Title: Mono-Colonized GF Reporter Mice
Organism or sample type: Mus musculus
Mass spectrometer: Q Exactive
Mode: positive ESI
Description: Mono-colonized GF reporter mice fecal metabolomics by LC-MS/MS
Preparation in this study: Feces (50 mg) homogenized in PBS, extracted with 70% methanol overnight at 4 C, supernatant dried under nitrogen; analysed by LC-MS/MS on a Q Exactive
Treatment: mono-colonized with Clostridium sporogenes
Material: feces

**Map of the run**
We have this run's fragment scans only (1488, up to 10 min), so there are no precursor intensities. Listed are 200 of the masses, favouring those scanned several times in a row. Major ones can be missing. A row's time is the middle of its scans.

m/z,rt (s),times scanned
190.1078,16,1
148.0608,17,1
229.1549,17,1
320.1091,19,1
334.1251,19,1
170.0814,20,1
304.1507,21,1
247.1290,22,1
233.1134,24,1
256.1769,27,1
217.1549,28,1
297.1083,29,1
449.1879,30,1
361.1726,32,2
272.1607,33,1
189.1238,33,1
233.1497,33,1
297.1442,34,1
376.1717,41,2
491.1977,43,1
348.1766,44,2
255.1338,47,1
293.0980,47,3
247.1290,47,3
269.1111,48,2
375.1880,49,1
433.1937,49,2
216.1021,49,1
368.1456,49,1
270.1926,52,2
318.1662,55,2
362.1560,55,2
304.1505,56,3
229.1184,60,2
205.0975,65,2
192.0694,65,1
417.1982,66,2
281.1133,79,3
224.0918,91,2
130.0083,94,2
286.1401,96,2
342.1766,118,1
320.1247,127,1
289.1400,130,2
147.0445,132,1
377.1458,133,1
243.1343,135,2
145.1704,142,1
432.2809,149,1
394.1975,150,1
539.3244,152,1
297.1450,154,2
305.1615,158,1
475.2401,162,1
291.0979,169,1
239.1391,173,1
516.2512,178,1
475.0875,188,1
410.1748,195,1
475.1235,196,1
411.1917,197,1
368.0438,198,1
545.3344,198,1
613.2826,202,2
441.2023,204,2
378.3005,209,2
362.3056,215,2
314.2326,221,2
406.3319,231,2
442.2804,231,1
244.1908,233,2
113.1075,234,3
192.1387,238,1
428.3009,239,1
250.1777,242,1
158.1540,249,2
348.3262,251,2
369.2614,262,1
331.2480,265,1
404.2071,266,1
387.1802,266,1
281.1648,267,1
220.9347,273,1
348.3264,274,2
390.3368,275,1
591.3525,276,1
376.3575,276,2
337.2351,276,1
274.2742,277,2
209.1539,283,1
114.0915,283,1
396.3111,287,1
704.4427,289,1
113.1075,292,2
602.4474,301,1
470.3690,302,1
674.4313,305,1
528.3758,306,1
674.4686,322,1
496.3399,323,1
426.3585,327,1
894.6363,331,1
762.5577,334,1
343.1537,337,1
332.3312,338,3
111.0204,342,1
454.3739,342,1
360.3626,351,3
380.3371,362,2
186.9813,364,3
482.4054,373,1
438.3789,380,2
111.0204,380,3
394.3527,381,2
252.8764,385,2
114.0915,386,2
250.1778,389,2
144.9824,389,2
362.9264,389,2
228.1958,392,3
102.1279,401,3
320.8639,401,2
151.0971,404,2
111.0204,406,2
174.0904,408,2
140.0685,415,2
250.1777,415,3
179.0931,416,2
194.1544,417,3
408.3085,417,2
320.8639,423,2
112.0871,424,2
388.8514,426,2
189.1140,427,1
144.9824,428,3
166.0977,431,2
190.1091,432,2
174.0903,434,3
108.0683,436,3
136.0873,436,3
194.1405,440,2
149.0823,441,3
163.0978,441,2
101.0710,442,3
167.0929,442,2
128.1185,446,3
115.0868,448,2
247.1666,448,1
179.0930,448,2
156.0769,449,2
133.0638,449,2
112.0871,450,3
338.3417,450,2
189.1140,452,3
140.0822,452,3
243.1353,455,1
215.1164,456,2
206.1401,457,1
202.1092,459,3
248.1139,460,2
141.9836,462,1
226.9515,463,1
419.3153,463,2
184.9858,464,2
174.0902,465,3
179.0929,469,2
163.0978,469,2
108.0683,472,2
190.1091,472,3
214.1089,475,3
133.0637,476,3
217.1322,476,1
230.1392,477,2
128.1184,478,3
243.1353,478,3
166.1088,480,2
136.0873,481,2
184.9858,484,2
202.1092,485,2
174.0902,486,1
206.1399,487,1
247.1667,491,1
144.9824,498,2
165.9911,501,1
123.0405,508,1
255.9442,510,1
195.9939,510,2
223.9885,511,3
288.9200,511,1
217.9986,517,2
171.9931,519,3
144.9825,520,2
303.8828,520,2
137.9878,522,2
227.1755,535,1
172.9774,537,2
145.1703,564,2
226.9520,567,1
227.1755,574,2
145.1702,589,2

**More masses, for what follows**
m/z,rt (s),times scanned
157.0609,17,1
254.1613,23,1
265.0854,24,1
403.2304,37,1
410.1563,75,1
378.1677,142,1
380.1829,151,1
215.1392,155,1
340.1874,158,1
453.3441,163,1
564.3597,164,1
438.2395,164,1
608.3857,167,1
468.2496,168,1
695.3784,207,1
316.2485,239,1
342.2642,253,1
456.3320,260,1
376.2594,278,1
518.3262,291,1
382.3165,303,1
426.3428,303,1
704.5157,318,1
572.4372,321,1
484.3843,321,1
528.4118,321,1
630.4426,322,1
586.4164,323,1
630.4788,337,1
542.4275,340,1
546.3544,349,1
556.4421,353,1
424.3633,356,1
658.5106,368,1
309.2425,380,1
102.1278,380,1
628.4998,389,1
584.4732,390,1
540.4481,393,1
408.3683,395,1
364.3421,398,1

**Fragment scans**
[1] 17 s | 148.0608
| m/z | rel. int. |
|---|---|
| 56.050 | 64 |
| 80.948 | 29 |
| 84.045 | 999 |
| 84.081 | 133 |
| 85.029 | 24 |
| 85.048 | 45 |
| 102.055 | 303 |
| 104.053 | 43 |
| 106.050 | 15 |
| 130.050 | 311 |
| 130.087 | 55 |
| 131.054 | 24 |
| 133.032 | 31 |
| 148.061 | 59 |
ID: [M+H]+ of glutamic acid (C5H9NO4); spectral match. C(CC(=O)O)C(N)C(=O)O. Class: Carboxylic acids and derivatives.
Assigned peaks: 56.050: C3H6N+ (loss of C2H4O4); 84.045: C4H6NO+ (loss of CH2O2 + H2O); 85.029: C4H5O2+ (loss of CH5NO2); 102.055: C4H8NO2+ (loss of CH2O2); 130.050: C5H8NO3+ (loss of H2O); 148.061: C5H10NO4+ (precursor)

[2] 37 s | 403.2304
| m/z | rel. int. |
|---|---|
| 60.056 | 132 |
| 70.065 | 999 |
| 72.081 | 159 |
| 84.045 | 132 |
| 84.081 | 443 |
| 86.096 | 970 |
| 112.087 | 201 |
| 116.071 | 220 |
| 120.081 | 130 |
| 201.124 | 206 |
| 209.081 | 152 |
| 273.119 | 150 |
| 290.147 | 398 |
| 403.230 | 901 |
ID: Tentatively Asp-Ile-Arg, CCC(C)C(NC(=O)C(N)CC(=O)O)C(=O)NC(CCCN=C(N)N)C(=O)O or a related isomer (C16H30N6O6, [M+H]+).
Assigned peaks: 70.065: C4H8N+; 72.081: C4H10N+; 84.045: C4H6NO+; 84.081: C5H10N+; 86.096: C5H12N+; 112.087: C5H10N3+; 116.071: C5H10NO2+; 120.081: C8H10N+; 201.124: C9H17N2O3+; 209.081: C11H13O4+; 273.119: C10H17N4O5+; 290.147: C10H20N5O5+; 403.230: C16H31N6O6+ (precursor)

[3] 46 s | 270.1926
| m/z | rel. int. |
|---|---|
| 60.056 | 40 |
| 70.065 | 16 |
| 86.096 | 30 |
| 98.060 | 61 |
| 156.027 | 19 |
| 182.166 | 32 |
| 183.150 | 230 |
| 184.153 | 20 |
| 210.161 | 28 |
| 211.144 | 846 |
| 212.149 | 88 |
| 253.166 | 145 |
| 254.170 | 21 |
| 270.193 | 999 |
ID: Tentatively cyclo(L-Leu-Arg), CC(C)CC1NC(=O)C(CCCNC(=N)N)NC1=O or a related isomer (C12H23N5O2, [M+H]+). Likely class: Carboxylic acids and derivatives.
Assigned peaks: 98.060: C5H8NO+; 183.150: C10H19N2O+ (loss of C2H5N3O); 211.144: C11H19N2O2+ (loss of CH5N3); 253.166: C12H21N4O2+ (loss of NH3); 270.193: C12H24N5O2+ (precursor)
Ranked candidates for C12H23N5O2 [M+H]+: cyclo(L-Leu-Arg), CC(C)CC1NC(=O)C(CCCNC(=N)N)NC1=O (0.36); CCC(C)C1NC(=O)C(CCCNC(=N)N)NC1=O (in silico) (0.08); none of these (0.56)

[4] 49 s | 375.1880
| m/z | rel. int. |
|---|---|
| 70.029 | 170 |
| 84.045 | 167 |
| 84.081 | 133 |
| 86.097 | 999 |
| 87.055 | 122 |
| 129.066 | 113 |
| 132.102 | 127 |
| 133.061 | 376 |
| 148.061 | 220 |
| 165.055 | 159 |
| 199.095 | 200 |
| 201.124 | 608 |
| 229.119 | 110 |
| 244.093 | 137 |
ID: Tentatively Leu-Asn-Glu, CC(C)CC(N)C(=O)NC(CC(N)=O)C(=O)NC(CCC(=O)O)C(=O)O or a related isomer (C15H26N4O7, [M+H]+).
Assigned peaks: 70.029: C3H4NO+; 84.045: C4H6NO+; 84.081: C5H10N+; 86.097: C5H12N+; 87.055: C3H7N2O+; 129.066: C5H9N2O2+; 132.102: C6H14NO2+; 133.061: C4H9N2O3+; 148.061: C5H10NO4+; 165.055: C9H9O3+; 199.095: C8H13N3O3+•; 201.124: C9H17N2O3+; 229.119: C10H17N2O4+; 244.093: C9H14N3O5+

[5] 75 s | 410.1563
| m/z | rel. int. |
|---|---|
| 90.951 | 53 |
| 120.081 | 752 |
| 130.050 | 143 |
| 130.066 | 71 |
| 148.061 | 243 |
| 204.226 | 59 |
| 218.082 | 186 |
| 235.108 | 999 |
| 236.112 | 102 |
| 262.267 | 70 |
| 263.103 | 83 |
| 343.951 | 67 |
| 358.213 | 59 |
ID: Tentatively Asp-Phe-Glu, NC(CC(=O)O)C(=O)NC(Cc1ccccc1)C(=O)NC(CCC(=O)O)C(=O)O or a related isomer (C18H23N3O8, [M+H]+).
Assigned peaks: 120.081: C8H10N+; 130.050: C5H8NO3+; 130.066: C9H8N+; 148.061: C5H10NO4+; 218.082: C12H12NO3+; 235.108: C12H15N2O3+; 263.103: C13H15N2O4+

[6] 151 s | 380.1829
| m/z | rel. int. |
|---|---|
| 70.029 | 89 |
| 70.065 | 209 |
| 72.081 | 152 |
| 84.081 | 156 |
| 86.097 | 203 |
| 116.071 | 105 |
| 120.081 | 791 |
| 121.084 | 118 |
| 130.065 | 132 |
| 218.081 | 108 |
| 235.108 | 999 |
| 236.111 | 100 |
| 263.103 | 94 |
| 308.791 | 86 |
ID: Tentatively Asp-Phe-Val, CC(C)C(NC(=O)C(Cc1ccccc1)NC(=O)C(N)CC(=O)O)C(=O)O or a related isomer (C18H25N3O6, [M+H]+).
Assigned peaks: 70.029: C3H4NO+; 70.065: C4H8N+; 72.081: C4H10N+; 84.081: C5H10N+; 86.097: C5H12N+; 116.071: C5H10NO2+; 120.081: C8H10N+; 130.065: C9H8N+; 218.081: C12H12NO3+; 235.108: C12H15N2O3+; 263.103: C13H15N2O4+

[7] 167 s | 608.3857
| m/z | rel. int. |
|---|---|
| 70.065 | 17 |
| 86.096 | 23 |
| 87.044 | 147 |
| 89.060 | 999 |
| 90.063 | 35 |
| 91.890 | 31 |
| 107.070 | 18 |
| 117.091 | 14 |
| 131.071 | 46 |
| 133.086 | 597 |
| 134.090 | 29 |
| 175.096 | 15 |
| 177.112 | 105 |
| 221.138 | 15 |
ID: C26H54O14, [M+NH4]+: HO-PEG13-OH or an isomer (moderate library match). OCCOCCOCCOCCOCCOCCOCCOCCOCCOCCOCCOCCOCCO.
Assigned peaks: 87.044: C4H7O2+; 89.060: C4H9O2+; 117.091: C6H13O2+; 133.086: C6H13O3+; 177.112: C8H17O4+; 221.138: C10H21O5+

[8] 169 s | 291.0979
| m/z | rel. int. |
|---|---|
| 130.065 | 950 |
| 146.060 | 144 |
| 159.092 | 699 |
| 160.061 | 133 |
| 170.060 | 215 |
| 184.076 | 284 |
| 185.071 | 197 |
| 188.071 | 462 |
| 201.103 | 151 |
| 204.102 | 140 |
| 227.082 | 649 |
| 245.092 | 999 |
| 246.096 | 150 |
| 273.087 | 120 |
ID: Tentatively Malonyltryptophan, O=C(O)CC(=O)NC(Cc1c[nH]c2ccccc12)C(=O)O (C14H14N2O5, [M+H]+). Likely class: Carboxylic acids and derivatives.
Assigned peaks: 130.065: C9H8N+; 146.060: C9H8NO+; 159.092: C10H11N2+; 160.061: C6H10NO4+; 170.060: C11H8NO+; 184.076: C12H10NO+; 185.071: C11H9N2O+; 188.071: C11H10NO2+; 201.103: C12H13N2O+ (loss of C2H2O4); 204.102: C12H14NO2+ (loss of C2HNO3); 227.082: C13H11N2O2+ (loss of CH2O2 + H2O); 245.092: C13H13N2O3+ (loss of CH2O2); 273.087: C14H13N2O4+ (loss of H2O)
Ranked candidates for C14H14N2O5 [M+H]+: Malonyltryptophan, O=C(O)CC(=O)NC(Cc1c[nH]c2ccccc12)C(=O)O (0.65); none of these (0.35)

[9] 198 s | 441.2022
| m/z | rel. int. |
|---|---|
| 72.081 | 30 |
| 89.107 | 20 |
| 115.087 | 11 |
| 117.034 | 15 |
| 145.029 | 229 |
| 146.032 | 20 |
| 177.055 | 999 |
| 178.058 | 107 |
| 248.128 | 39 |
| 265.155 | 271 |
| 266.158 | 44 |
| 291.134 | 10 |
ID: Putatively Diferuloyl putrescine (C24H28N2O6, [M+H]+): COc1cc(C=CC(=O)NCCCCNC(=O)C=Cc2ccc(O)c(OC)c2)ccc1O. Class: Phenols.
Assigned peaks: 115.087: C5H11N2O+; 117.034: C8H5O+; 145.029: C9H5O2+; 177.055: C10H9O3+ feruloyl acylium; 248.128: C14H18NO3+ (*CCCCNC(=O)C=Cc1ccc(O)c(OC)c1); 265.155: C14H21N2O3+ (*NCCCCNC(=O)C=Cc1ccc(O)c(OC)c1); 291.134: C15H19N2O4+ (*C(=O)NCCCCNC(=O)C=Cc1ccc(O)c(OC)c1)

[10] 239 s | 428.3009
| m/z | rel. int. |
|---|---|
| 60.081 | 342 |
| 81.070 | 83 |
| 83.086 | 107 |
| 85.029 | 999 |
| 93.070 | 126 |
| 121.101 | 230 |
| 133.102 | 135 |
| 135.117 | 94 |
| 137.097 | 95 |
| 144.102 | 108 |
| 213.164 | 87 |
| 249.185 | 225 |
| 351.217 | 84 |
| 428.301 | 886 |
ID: Level 3: CAR 16:2;O2 | C23H41NO6 | [M+H]+. The places of the oxygens and of any double bond are not determined.
Assigned peaks: 60.081: C3H10N+; 81.070: C6H9+; 83.086: C6H11+; 85.029: C4H5O2+; 93.070: C7H9+; 121.101: C9H13+; 133.102: C10H13+; 135.117: C10H15+; 137.097: C9H13O+; 144.102: C7H14NO2+; 213.164: C16H21+; 249.185: C16H25O2+; 351.217: C20H31O5+; 428.301: C23H42NO6+ (precursor)

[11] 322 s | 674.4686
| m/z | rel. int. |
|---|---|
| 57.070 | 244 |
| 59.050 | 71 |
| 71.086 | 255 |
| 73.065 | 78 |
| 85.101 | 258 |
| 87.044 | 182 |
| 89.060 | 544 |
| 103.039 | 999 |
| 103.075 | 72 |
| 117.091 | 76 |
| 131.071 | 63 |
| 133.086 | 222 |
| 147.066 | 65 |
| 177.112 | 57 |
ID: Tentatively CCCCCCCCCCOCCOCCOCCOCCOCCOCCOCCOCCOCCOCCOCC(=O)O or a related isomer (C32H64O13, [M+NH4]+).
Assigned peaks: 57.070: C4H9+; 59.050: C3H7O+; 71.086: C5H11+; 73.065: C4H9O+; 85.101: C6H13+; 87.044: C4H7O2+; 89.060: C4H9O2+; 103.039: C4H7O3+; 103.075: C5H11O2+; 117.091: C6H13O2+; 131.071: C6H11O3+; 133.086: C6H13O3+; 147.066: C6H11O4+; 177.112: C8H17O4+

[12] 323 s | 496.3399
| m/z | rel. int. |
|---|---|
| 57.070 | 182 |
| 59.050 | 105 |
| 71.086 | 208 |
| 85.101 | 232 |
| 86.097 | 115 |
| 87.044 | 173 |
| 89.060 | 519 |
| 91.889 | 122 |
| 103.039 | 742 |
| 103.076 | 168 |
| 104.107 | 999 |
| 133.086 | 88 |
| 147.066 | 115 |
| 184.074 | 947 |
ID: Lipid: LPC 16:0 (C24H50NO7P, [M+H]+). The spectrum gives chain length, not branching or attachment site.
Assigned peaks: 57.070: C4H9+; 59.050: C3H7O+; 71.086: C5H11+; 85.101: C6H13+; 86.097: C5H12N+; 87.044: C4H7O2+; 103.039: C4H7O3+; 103.076: C5H11O2+; 104.107: C5H14NO+; 147.066: C6H11O4+; 184.074: C5H15NO4P+

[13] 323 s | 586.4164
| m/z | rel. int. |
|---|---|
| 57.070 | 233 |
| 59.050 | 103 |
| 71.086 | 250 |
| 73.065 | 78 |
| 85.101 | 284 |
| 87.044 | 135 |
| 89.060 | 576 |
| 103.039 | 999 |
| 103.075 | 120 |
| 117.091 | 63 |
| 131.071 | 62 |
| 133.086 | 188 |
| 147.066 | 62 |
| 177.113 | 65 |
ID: Tentatively CCCCCCCCCCOCCOCCOCCOCCOCCOCCOCCOCCOCC(=O)O or a related isomer (C28H56O11, [M+NH4]+). Likely class: Carboxylic acids and derivatives.
Assigned peaks: 57.070: C4H9+; 59.050: C3H7O+; 71.086: C5H11+; 73.065: C4H9O+; 85.101: C6H13+; 87.044: C4H7O2+; 89.060: C4H9O2+; 103.039: C4H7O3+; 103.075: C5H11O2+; 117.091: C6H13O2+; 131.071: C6H11O3+; 133.086: C6H13O3+; 147.066: C6H11O4+; 177.113: C8H17O4+

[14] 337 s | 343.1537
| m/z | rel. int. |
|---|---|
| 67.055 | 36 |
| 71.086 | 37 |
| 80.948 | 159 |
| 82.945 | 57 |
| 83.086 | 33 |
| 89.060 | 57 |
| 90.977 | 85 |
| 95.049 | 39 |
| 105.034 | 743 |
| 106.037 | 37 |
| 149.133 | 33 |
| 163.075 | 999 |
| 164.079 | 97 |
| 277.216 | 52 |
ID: Tentatively Di(propylene glycol) dibenzoate, CC(COCC(C)OC(=O)c1ccccc1)OC(=O)c1ccccc1 (C20H22O5, [M+H]+). Likely class: Benzene and substituted derivatives.
Assigned peaks: 105.034: C7H5O+; 163.075: C10H11O2+
Ranked candidates for C20H22O5 [M+H]+: Di(propylene glycol) dibenzoate, CC(COCC(C)OC(=O)c1ccccc1)OC(=O)c1ccccc1 (0.58); 2-(2-benzoyloxypropoxy)propyl benzoate, CC(COC(=O)c1ccccc1)OCC(C)OC(=O)c1ccccc1 (0.11); 3-(3-benzoyloxypropoxy)propyl benzoate, O=C(OCCCOCCCOC(=O)c1ccccc1)c1ccccc1 (0.10); 2-(1-benzoyloxypropan-2-yloxy)propyl benzoate, CC(COC(=O)c1ccccc1)OC(C)COC(=O)c1ccccc1 (0.09); none of these (0.12)

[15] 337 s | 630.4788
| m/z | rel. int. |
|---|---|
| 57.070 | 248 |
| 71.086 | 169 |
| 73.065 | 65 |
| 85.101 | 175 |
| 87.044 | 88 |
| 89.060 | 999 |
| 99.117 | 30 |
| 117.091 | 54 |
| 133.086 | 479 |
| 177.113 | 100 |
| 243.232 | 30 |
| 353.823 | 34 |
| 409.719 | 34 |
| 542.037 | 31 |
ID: Tentatively CCCCCCCCCCCOCCOCCOCCOCCOCCOCCOCCOCCOCCOCCO or a related isomer (C31H64O11, [M+NH4]+). Likely class: Organooxygen compounds.
Assigned peaks: 57.070: C4H9+; 71.086: C5H11+; 73.065: C4H9O+; 85.101: C6H13+; 87.044: C4H7O2+; 89.060: C4H9O2+; 117.091: C6H13O2+; 133.086: C6H13O3+; 177.113: C8H17O4+

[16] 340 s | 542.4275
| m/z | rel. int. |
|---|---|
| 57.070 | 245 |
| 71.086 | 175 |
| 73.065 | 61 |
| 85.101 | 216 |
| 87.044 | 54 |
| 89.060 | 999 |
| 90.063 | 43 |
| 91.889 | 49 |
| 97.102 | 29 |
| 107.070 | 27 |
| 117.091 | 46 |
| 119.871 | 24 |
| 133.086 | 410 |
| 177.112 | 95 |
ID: Tentatively CCCCCCCCCCCOCCOCCOCCOCCOCCOCCOCCOCCO or a related isomer (C27H56O9, [M+NH4]+). Likely class: Organooxygen compounds.
Assigned peaks: 57.070: C4H9+; 71.086: C5H11+; 73.065: C4H9O+; 85.101: C6H13+; 87.044: C4H7O2+; 89.060: C4H9O2+; 117.091: C6H13O2+; 133.086: C6H13O3+; 177.112: C8H17O4+

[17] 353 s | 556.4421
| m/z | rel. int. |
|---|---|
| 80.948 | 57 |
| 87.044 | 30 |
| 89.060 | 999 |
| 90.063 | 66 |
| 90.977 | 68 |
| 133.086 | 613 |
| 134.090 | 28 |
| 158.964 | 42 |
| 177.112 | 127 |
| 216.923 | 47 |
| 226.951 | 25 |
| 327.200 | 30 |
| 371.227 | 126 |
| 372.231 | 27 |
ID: Likely Octaethylene glycol monododecyl ether, CCCCCCCCCCCCOCCOCCOCCOCCOCCOCCOCCOCCO or a close isomer (C28H58O9, [M+NH4]+). Likely class: Organooxygen compounds.
Assigned peaks: 89.060: C4H9O2+; 133.086: C6H13O3+; 177.112: C8H17O4+; 371.227: C16H35O9+

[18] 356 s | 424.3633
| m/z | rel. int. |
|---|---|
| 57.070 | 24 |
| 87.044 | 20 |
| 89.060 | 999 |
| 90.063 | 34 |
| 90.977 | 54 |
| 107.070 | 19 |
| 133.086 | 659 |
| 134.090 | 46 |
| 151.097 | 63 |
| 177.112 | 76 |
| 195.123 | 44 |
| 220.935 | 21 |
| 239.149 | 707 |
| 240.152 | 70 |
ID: Likely Laureth-5, CCCCCCCCCCCCOCCOCCOCCOCCOCCO or a close isomer (C22H46O6, [M+NH4]+). Likely class: Organooxygen compounds.
Assigned peaks: 151.097: C6H15O4+; 195.123: C8H19O5+; 239.149: C10H23O6+
Ranked candidates for C22H46O6 [M+NH4]+: Laureth-5, CCCCCCCCCCCCOCCOCCOCCOCCOCCO (0.49); CCCCCCCCCCC(C)OCCOCCOCCOCCOCCO (0.17); CCCCCCCCCC(CC)OCCOCCOCCOCCOCCO (0.09); CCCCCCCC(CCCC)OCCOCCOCCOCCOCCO (0.04); none of these (0.21)

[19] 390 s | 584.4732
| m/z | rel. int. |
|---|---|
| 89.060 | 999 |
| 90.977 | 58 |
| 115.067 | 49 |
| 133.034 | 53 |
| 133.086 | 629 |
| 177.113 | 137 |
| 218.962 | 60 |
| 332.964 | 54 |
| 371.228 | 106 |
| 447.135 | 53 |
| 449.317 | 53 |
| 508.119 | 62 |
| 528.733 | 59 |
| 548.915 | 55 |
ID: Tentatively CCCCCCCCCCCCCCOCCOCCOCCOCCOCCOCCOCCOCCO or a related isomer (C30H62O9, [M+NH4]+). Likely class: Organooxygen compounds. This scan alone may not settle the call.
Assigned peaks: 89.060: C4H9O2+; 133.086: C6H13O3+; 177.113: C8H17O4+; 371.228: C16H35O9+

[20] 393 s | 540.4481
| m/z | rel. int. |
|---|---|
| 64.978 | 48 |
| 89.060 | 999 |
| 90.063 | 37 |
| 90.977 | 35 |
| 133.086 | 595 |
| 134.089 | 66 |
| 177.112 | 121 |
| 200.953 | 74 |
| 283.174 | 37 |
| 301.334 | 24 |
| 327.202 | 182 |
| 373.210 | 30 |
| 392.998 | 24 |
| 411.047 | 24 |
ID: Tentatively CCCCCCCCCCCCCCOCCOCCOCCOCCOCCOCCOCCO or a related isomer (C28H58O8, [M+NH4]+). Likely class: Organooxygen compounds.
Assigned peaks: 327.202: C14H31O8+

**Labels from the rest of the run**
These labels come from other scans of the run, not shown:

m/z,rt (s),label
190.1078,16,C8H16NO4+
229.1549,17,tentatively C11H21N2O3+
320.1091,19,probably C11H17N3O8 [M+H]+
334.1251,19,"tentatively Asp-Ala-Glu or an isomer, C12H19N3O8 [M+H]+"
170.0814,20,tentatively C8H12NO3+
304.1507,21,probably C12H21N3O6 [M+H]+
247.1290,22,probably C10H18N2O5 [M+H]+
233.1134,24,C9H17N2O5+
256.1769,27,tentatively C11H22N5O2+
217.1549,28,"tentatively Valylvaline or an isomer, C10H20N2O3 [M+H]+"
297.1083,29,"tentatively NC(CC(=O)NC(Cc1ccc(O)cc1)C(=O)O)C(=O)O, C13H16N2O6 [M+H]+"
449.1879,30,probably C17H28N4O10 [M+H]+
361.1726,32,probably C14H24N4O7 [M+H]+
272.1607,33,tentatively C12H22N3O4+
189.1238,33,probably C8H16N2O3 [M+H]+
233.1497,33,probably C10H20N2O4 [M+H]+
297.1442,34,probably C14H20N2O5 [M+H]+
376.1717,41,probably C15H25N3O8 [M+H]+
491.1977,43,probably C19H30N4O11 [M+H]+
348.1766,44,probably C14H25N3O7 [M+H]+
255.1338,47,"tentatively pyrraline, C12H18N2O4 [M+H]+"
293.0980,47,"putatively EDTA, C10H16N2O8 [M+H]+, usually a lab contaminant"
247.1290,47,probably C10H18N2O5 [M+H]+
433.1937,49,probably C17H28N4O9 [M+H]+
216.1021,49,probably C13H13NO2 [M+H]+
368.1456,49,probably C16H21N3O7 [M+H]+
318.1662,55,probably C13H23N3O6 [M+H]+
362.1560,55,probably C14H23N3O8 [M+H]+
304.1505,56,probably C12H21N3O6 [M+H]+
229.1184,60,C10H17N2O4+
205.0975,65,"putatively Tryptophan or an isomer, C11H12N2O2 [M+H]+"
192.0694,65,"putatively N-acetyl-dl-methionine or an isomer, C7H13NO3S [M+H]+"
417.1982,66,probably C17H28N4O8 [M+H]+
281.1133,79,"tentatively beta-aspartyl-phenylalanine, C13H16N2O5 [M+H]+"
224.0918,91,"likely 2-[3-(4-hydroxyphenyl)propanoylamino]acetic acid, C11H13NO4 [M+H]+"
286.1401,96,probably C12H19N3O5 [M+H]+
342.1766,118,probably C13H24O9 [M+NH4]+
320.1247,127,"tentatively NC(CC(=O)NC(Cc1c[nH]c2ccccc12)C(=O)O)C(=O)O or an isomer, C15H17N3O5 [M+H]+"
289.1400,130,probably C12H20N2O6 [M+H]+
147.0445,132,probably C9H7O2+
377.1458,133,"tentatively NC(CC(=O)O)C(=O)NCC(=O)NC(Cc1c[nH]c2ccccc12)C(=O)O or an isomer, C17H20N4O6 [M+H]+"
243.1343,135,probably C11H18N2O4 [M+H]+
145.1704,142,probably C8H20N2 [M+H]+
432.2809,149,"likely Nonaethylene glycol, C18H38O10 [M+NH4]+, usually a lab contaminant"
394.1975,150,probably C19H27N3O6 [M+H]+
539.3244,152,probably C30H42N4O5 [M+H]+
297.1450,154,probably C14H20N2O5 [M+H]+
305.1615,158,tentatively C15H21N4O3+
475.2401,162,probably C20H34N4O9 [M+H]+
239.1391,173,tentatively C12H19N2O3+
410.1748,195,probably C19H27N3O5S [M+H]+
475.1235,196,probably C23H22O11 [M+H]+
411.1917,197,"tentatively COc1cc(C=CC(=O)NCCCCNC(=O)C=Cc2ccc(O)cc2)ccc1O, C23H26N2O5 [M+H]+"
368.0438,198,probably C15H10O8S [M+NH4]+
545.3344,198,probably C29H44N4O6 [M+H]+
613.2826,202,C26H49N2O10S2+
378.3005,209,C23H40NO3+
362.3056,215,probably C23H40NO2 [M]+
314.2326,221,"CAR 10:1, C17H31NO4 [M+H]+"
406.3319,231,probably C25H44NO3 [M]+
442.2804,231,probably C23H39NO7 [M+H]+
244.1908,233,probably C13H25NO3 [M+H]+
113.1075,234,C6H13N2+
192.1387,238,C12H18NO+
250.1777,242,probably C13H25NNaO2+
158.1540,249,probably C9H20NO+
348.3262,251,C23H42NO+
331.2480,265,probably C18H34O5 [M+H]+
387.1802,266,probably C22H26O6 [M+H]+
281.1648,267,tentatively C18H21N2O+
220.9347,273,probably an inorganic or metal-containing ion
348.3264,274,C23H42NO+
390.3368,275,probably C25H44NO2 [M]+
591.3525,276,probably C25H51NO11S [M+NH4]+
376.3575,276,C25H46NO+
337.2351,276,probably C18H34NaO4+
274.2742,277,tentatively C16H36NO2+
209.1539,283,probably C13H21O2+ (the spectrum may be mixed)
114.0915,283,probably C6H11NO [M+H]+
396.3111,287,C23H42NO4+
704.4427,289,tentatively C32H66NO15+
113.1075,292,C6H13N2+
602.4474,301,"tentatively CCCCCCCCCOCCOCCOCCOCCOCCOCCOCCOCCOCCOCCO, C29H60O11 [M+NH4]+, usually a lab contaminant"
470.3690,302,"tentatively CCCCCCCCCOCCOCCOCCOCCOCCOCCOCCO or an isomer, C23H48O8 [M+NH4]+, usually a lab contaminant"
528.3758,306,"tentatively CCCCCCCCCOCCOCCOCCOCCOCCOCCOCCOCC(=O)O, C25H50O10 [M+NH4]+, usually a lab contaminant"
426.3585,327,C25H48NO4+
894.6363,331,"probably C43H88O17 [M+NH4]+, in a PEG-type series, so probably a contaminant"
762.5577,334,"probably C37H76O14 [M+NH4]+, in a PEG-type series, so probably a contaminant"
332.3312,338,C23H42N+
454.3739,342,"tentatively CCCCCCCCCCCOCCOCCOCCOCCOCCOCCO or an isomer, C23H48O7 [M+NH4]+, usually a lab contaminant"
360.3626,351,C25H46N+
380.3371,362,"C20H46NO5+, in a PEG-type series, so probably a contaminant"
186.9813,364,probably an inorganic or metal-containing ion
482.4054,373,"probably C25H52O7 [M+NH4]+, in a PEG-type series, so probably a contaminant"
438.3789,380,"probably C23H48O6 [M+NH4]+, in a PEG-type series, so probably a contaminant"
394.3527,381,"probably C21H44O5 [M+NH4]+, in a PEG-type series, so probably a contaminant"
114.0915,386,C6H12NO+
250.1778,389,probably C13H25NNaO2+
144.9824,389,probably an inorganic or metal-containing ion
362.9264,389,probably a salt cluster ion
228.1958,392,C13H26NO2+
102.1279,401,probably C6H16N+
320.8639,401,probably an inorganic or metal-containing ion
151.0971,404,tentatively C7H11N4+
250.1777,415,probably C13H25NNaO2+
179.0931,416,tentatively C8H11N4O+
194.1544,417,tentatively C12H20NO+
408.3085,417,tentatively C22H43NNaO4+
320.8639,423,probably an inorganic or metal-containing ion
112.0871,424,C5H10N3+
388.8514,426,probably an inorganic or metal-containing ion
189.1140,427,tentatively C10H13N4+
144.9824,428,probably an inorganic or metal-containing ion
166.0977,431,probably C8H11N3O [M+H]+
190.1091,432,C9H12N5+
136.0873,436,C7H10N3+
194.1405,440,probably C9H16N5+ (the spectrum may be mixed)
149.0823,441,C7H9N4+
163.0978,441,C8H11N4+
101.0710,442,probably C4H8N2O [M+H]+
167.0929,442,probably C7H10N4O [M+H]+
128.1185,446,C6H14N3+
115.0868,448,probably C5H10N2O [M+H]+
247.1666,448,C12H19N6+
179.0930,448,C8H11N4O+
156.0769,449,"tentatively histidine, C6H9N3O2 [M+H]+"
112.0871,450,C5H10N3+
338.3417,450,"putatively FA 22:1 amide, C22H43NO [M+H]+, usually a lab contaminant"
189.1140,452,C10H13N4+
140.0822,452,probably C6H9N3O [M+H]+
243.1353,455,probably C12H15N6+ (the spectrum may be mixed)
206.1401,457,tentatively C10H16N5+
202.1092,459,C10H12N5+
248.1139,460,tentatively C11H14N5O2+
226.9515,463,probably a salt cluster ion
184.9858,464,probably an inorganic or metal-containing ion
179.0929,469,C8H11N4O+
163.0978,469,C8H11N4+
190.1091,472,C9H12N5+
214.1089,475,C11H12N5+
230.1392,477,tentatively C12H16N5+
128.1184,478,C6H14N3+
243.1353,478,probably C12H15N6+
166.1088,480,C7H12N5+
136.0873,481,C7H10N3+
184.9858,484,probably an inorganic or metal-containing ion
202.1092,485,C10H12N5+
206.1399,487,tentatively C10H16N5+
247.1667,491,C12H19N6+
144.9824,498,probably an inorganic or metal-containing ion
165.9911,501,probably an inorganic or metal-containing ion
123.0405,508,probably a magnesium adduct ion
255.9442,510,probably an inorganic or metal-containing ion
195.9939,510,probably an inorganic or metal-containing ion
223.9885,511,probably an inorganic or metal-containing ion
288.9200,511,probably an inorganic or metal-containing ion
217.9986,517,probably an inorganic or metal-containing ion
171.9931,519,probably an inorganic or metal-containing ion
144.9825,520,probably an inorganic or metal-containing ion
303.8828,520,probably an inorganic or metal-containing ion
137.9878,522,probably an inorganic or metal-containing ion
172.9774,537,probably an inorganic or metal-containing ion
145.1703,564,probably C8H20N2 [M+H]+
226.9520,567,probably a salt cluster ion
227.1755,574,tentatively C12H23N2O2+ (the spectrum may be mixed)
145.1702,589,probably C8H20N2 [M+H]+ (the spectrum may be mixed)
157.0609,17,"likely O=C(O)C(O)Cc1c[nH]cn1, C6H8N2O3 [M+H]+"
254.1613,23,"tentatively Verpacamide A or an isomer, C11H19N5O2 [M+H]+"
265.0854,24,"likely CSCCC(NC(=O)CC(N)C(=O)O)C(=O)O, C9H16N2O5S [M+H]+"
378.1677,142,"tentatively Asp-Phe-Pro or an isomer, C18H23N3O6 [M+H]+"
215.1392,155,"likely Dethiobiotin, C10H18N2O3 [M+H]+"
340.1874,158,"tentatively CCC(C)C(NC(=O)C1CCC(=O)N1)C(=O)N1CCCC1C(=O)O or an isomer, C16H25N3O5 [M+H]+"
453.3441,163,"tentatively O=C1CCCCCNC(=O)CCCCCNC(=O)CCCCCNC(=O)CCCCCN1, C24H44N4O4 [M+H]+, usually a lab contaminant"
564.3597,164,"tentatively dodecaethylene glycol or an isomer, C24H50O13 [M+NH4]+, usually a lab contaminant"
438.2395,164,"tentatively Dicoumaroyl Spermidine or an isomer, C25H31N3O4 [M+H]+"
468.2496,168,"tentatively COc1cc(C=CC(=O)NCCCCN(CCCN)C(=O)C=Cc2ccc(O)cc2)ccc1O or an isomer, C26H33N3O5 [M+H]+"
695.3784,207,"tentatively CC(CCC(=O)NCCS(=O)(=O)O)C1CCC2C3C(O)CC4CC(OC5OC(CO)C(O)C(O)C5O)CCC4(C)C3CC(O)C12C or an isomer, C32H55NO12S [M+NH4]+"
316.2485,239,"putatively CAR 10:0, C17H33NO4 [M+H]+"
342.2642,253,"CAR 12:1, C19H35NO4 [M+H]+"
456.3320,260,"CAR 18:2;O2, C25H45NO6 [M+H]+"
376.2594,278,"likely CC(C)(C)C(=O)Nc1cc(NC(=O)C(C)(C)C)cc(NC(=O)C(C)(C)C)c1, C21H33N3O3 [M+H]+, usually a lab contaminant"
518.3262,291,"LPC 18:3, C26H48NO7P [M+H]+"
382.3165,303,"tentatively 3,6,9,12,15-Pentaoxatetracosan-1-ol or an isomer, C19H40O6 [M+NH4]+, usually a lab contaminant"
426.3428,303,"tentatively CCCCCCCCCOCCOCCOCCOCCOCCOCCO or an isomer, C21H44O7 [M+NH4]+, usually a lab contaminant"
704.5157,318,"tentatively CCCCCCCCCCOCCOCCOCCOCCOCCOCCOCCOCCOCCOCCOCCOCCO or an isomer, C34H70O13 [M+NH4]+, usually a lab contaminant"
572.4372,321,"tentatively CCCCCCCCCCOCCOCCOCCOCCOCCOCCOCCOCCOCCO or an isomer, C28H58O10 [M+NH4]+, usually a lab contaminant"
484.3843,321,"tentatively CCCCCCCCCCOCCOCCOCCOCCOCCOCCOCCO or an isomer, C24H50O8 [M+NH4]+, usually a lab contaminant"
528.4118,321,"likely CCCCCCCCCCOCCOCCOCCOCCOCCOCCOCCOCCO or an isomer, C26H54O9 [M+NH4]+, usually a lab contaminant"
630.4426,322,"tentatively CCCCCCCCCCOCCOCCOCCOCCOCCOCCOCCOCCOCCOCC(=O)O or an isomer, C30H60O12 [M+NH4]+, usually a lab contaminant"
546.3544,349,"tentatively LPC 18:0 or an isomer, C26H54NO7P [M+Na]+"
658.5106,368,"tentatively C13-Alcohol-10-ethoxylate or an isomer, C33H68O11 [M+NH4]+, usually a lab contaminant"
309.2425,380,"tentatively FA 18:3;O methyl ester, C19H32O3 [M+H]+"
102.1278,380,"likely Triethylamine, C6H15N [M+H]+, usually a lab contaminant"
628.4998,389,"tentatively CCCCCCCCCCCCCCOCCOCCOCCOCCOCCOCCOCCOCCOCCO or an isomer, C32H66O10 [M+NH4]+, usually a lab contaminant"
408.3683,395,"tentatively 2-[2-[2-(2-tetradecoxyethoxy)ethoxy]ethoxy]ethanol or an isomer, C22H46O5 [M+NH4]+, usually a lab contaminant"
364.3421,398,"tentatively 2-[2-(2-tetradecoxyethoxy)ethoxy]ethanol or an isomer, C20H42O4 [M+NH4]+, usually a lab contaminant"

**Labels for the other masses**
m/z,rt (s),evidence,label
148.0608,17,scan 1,"putatively glutamic acid, C5H9NO4 [M+H]+"
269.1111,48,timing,probably [M+Na]+ of the molecule that gives 247.1290 (C10H18N2O5)
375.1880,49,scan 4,"tentatively Leu-Asn-Glu or an isomer, C15H26N4O7 [M+H]+"
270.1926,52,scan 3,"tentatively cyclo(L-Leu-Arg) or an isomer, C12H23N5O2 [M+H]+"
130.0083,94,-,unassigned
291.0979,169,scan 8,"tentatively Malonyltryptophan, C14H14N2O5 [M+H]+"
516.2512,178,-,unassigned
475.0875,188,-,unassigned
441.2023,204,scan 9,"putatively Diferuloyl putrescine, C24H28N2O6 [M+H]+"
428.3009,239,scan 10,"CAR 16:2;O2, C23H41NO6 [M+H]+"
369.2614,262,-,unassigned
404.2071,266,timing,probably [M+NH4]+ of the molecule that gives 387.1802 (C22H26O6)
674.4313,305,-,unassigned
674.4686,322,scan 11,"tentatively CCCCCCCCCCOCCOCCOCCOCCOCCOCCOCCOCCOCCOCCOCC(=O)O or an isomer, C32H64O13 [M+NH4]+, usually a lab contaminant"
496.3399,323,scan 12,"LPC 16:0, C24H50NO7P [M+H]+"
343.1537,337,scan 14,"tentatively Di(propylene glycol) dibenzoate, C20H22O5 [M+H]+, usually a lab contaminant"
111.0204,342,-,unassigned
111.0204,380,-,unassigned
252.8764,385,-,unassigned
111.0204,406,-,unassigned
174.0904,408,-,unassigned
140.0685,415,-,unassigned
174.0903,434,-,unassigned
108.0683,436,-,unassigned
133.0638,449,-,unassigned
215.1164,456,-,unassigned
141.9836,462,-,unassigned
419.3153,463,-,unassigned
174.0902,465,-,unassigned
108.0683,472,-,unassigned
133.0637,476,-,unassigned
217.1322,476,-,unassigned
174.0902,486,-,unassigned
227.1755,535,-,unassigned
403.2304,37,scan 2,"tentatively Asp-Ile-Arg or an isomer, C16H30N6O6 [M+H]+"
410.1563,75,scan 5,"tentatively Asp-Phe-Glu or an isomer, C18H23N3O8 [M+H]+"
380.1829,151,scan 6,"tentatively Asp-Phe-Val or an isomer, C18H25N3O6 [M+H]+"
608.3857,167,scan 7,"tentatively HO-PEG13-OH or an isomer, C26H54O14 [M+NH4]+, usually a lab contaminant"
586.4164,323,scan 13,"tentatively CCCCCCCCCCOCCOCCOCCOCCOCCOCCOCCOCCOCC(=O)O or an isomer, C28H56O11 [M+NH4]+, usually a lab contaminant"
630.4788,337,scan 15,"tentatively CCCCCCCCCCCOCCOCCOCCOCCOCCOCCOCCOCCOCCOCCO or an isomer, C31H64O11 [M+NH4]+, usually a lab contaminant"
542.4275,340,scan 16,"tentatively CCCCCCCCCCCOCCOCCOCCOCCOCCOCCOCCOCCO or an isomer, C27H56O9 [M+NH4]+, usually a lab contaminant"
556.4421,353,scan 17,"likely Octaethylene glycol monododecyl ether or an isomer, C28H58O9 [M+NH4]+, usually a lab contaminant"
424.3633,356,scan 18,"likely Laureth-5 or an isomer, C22H46O6 [M+NH4]+, usually a lab contaminant"
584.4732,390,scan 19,"tentatively CCCCCCCCCCCCCCOCCOCCOCCOCCOCCOCCOCCOCCO or an isomer, C30H62O9 [M+NH4]+, usually a lab contaminant"
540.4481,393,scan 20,"tentatively CCCCCCCCCCCCCCOCCOCCOCCOCCOCCOCCOCCO or an isomer, C28H58O8 [M+NH4]+, usually a lab contaminant"

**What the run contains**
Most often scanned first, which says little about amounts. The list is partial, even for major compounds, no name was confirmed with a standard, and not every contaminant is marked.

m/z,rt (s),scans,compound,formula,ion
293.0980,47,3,"putatively EDTA, usually a lab contaminant",C10H16N2O8,[M+H]+
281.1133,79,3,tentatively beta-aspartyl-phenylalanine,C13H16N2O5,[M+H]+
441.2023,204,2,putatively Diferuloyl putrescine,C24H28N2O6,[M+H]+
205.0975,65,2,putatively Tryptophan or an isomer,C11H12N2O2,[M+H]+
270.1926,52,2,tentatively cyclo(L-Leu-Arg) or an isomer,C12H23N5O2,[M+H]+
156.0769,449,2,tentatively histidine,C6H9N3O2,[M+H]+
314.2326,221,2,CAR 10:1,C17H31NO4,[M+H]+
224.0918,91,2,likely 2-[3-(4-hydroxyphenyl)propanoylamino]acetic acid,C11H13NO4,[M+H]+
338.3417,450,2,"putatively FA 22:1 amide, usually a lab contaminant",C22H43NO,[M+H]+
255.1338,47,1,tentatively pyrraline,C12H18N2O4,[M+H]+
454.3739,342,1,"tentatively CCCCCCCCCCCOCCOCCOCCOCCOCCOCCO or an isomer, usually a lab contaminant",C23H48O7,[M+NH4]+
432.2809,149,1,"likely Nonaethylene glycol, usually a lab contaminant",C18H38O10,[M+NH4]+
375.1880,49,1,tentatively Leu-Asn-Glu or an isomer,C15H26N4O7,[M+H]+
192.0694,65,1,putatively N-acetyl-dl-methionine or an isomer,C7H13NO3S,[M+H]+
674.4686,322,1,"tentatively CCCCCCCCCCOCCOCCOCCOCCOCCOCCOCCOCCOCCOCCOCC(=O)O or an isomer, usually a lab contaminant",C32H64O13,[M+NH4]+
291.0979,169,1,tentatively Malonyltryptophan,C14H14N2O5,[M+H]+
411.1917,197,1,tentatively COc1cc(C=CC(=O)NCCCCNC(=O)C=Cc2ccc(O)cc2)ccc1O,C23H26N2O5,[M+H]+
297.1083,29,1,tentatively NC(CC(=O)NC(Cc1ccc(O)cc1)C(=O)O)C(=O)O,C13H16N2O6,[M+H]+
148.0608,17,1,putatively glutamic acid,C5H9NO4,[M+H]+
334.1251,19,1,tentatively Asp-Ala-Glu or an isomer,C12H19N3O8,[M+H]+
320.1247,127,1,tentatively NC(CC(=O)NC(Cc1c[nH]c2ccccc12)C(=O)O)C(=O)O or an isomer,C15H17N3O5,[M+H]+
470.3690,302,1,"tentatively CCCCCCCCCOCCOCCOCCOCCOCCOCCOCCO or an isomer, usually a lab contaminant",C23H48O8,[M+NH4]+
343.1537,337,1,"tentatively Di(propylene glycol) dibenzoate, usually a lab contaminant",C20H22O5,[M+H]+
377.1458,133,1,tentatively NC(CC(=O)O)C(=O)NCC(=O)NC(Cc1c[nH]c2ccccc12)C(=O)O or an isomer,C17H20N4O6,[M+H]+
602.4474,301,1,"tentatively CCCCCCCCCOCCOCCOCCOCCOCCOCCOCCOCCOCCOCCO, usually a lab contaminant",C29H60O11,[M+NH4]+
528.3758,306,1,"tentatively CCCCCCCCCOCCOCCOCCOCCOCCOCCOCCOCC(=O)O, usually a lab contaminant",C25H50O10,[M+NH4]+
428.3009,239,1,CAR 16:2;O2,C23H41NO6,[M+H]+
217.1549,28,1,tentatively Valylvaline or an isomer,C10H20N2O3,[M+H]+
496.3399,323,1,LPC 16:0,C24H50NO7P,[M+H]+
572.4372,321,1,"tentatively CCCCCCCCCCOCCOCCOCCOCCOCCOCCOCCOCCOCCO or an isomer, usually a lab contaminant",C28H58O10,[M+NH4]+
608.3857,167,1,"tentatively HO-PEG13-OH or an isomer, usually a lab contaminant",C26H54O14,[M+NH4]+
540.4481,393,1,"tentatively CCCCCCCCCCCCCCOCCOCCOCCOCCOCCOCCOCCO or an isomer, usually a lab contaminant",C28H58O8,[M+NH4]+
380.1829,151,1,tentatively Asp-Phe-Val or an isomer,C18H25N3O6,[M+H]+
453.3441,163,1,"tentatively O=C1CCCCCNC(=O)CCCCCNC(=O)CCCCCNC(=O)CCCCCN1, usually a lab contaminant",C24H44N4O4,[M+H]+
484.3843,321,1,"tentatively CCCCCCCCCCOCCOCCOCCOCCOCCOCCOCCO or an isomer, usually a lab contaminant",C24H50O8,[M+NH4]+
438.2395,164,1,tentatively Dicoumaroyl Spermidine or an isomer,C25H31N3O4,[M+H]+
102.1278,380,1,"likely Triethylamine, usually a lab contaminant",C6H15N,[M+H]+
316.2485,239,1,putatively CAR 10:0,C17H33NO4,[M+H]+
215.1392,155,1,likely Dethiobiotin,C10H18N2O3,[M+H]+
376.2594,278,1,"likely CC(C)(C)C(=O)Nc1cc(NC(=O)C(C)(C)C)cc(NC(=O)C(C)(C)C)c1, usually a lab contaminant",C21H33N3O3,[M+H]+
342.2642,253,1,CAR 12:1,C19H35NO4,[M+H]+
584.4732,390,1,"tentatively CCCCCCCCCCCCCCOCCOCCOCCOCCOCCOCCOCCOCCO or an isomer, usually a lab contaminant",C30H62O9,[M+NH4]+
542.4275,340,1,"tentatively CCCCCCCCCCCOCCOCCOCCOCCOCCOCCOCCOCCO or an isomer, usually a lab contaminant",C27H56O9,[M+NH4]+
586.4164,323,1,"tentatively CCCCCCCCCCOCCOCCOCCOCCOCCOCCOCCOCCOCC(=O)O or an isomer, usually a lab contaminant",C28H56O11,[M+NH4]+
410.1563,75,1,tentatively Asp-Phe-Glu or an isomer,C18H23N3O8,[M+H]+
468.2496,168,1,tentatively COc1cc(C=CC(=O)NCCCCN(CCCN)C(=O)C=Cc2ccc(O)cc2)ccc1O or an isomer,C26H33N3O5,[M+H]+
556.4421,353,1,"likely Octaethylene glycol monododecyl ether or an isomer, usually a lab contaminant",C28H58O9,[M+NH4]+
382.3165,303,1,"tentatively 3,6,9,12,15-Pentaoxatetracosan-1-ol or an isomer, usually a lab contaminant",C19H40O6,[M+NH4]+
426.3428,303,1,"tentatively CCCCCCCCCOCCOCCOCCOCCOCCOCCO or an isomer, usually a lab contaminant",C21H44O7,[M+NH4]+
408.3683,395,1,"tentatively 2-[2-[2-(2-tetradecoxyethoxy)ethoxy]ethoxy]ethanol or an isomer, usually a lab contaminant",C22H46O5,[M+NH4]+
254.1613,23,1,tentatively Verpacamide A or an isomer,C11H19N5O2,[M+H]+
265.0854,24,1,likely CSCCC(NC(=O)CC(N)C(=O)O)C(=O)O,C9H16N2O5S,[M+H]+
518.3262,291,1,LPC 18:3,C26H48NO7P,[M+H]+
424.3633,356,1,"likely Laureth-5 or an isomer, usually a lab contaminant",C22H46O6,[M+NH4]+
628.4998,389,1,"tentatively CCCCCCCCCCCCCCOCCOCCOCCOCCOCCOCCOCCOCCOCCO or an isomer, usually a lab contaminant",C32H66O10,[M+NH4]+
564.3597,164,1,"tentatively dodecaethylene glycol or an isomer, usually a lab contaminant",C24H50O13,[M+NH4]+
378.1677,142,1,tentatively Asp-Phe-Pro or an isomer,C18H23N3O6,[M+H]+
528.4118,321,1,"likely CCCCCCCCCCOCCOCCOCCOCCOCCOCCOCCOCCO or an isomer, usually a lab contaminant",C26H54O9,[M+NH4]+
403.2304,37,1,tentatively Asp-Ile-Arg or an isomer,C16H30N6O6,[M+H]+
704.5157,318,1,"tentatively CCCCCCCCCCOCCOCCOCCOCCOCCOCCOCCOCCOCCOCCOCCOCCO or an isomer, usually a lab contaminant",C34H70O13,[M+NH4]+
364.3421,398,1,"tentatively 2-[2-(2-tetradecoxyethoxy)ethoxy]ethanol or an isomer, usually a lab contaminant",C20H42O4,[M+NH4]+
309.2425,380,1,tentatively FA 18:3;O methyl ester,C19H32O3,[M+H]+
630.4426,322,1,"tentatively CCCCCCCCCCOCCOCCOCCOCCOCCOCCOCCOCCOCCOCC(=O)O or an isomer, usually a lab contaminant",C30H60O12,[M+NH4]+
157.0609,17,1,likely O=C(O)C(O)Cc1c[nH]cn1,C6H8N2O3,[M+H]+
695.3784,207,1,tentatively CC(CCC(=O)NCCS(=O)(=O)O)C1CCC2C3C(O)CC4CC(OC5OC(CO)C(O)C(O)C5O)CCC4(C)C3CC(O)C12C or an isomer,C32H55NO12S,[M+NH4]+
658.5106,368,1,"tentatively C13-Alcohol-10-ethoxylate or an isomer, usually a lab contaminant",C33H68O11,[M+NH4]+
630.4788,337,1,"tentatively CCCCCCCCCCCOCCOCCOCCOCCOCCOCCOCCOCCOCCOCCO or an isomer, usually a lab contaminant",C31H64O11,[M+NH4]+
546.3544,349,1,tentatively LPC 18:0 or an isomer,C26H54NO7P,[M+Na]+
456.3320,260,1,CAR 18:2;O2,C25H45NO6,[M+H]+
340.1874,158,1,tentatively CCC(C)C(NC(=O)C1CCC(=O)N1)C(=O)N1CCCC1C(=O)O or an isomer,C16H25N3O5,[M+H]+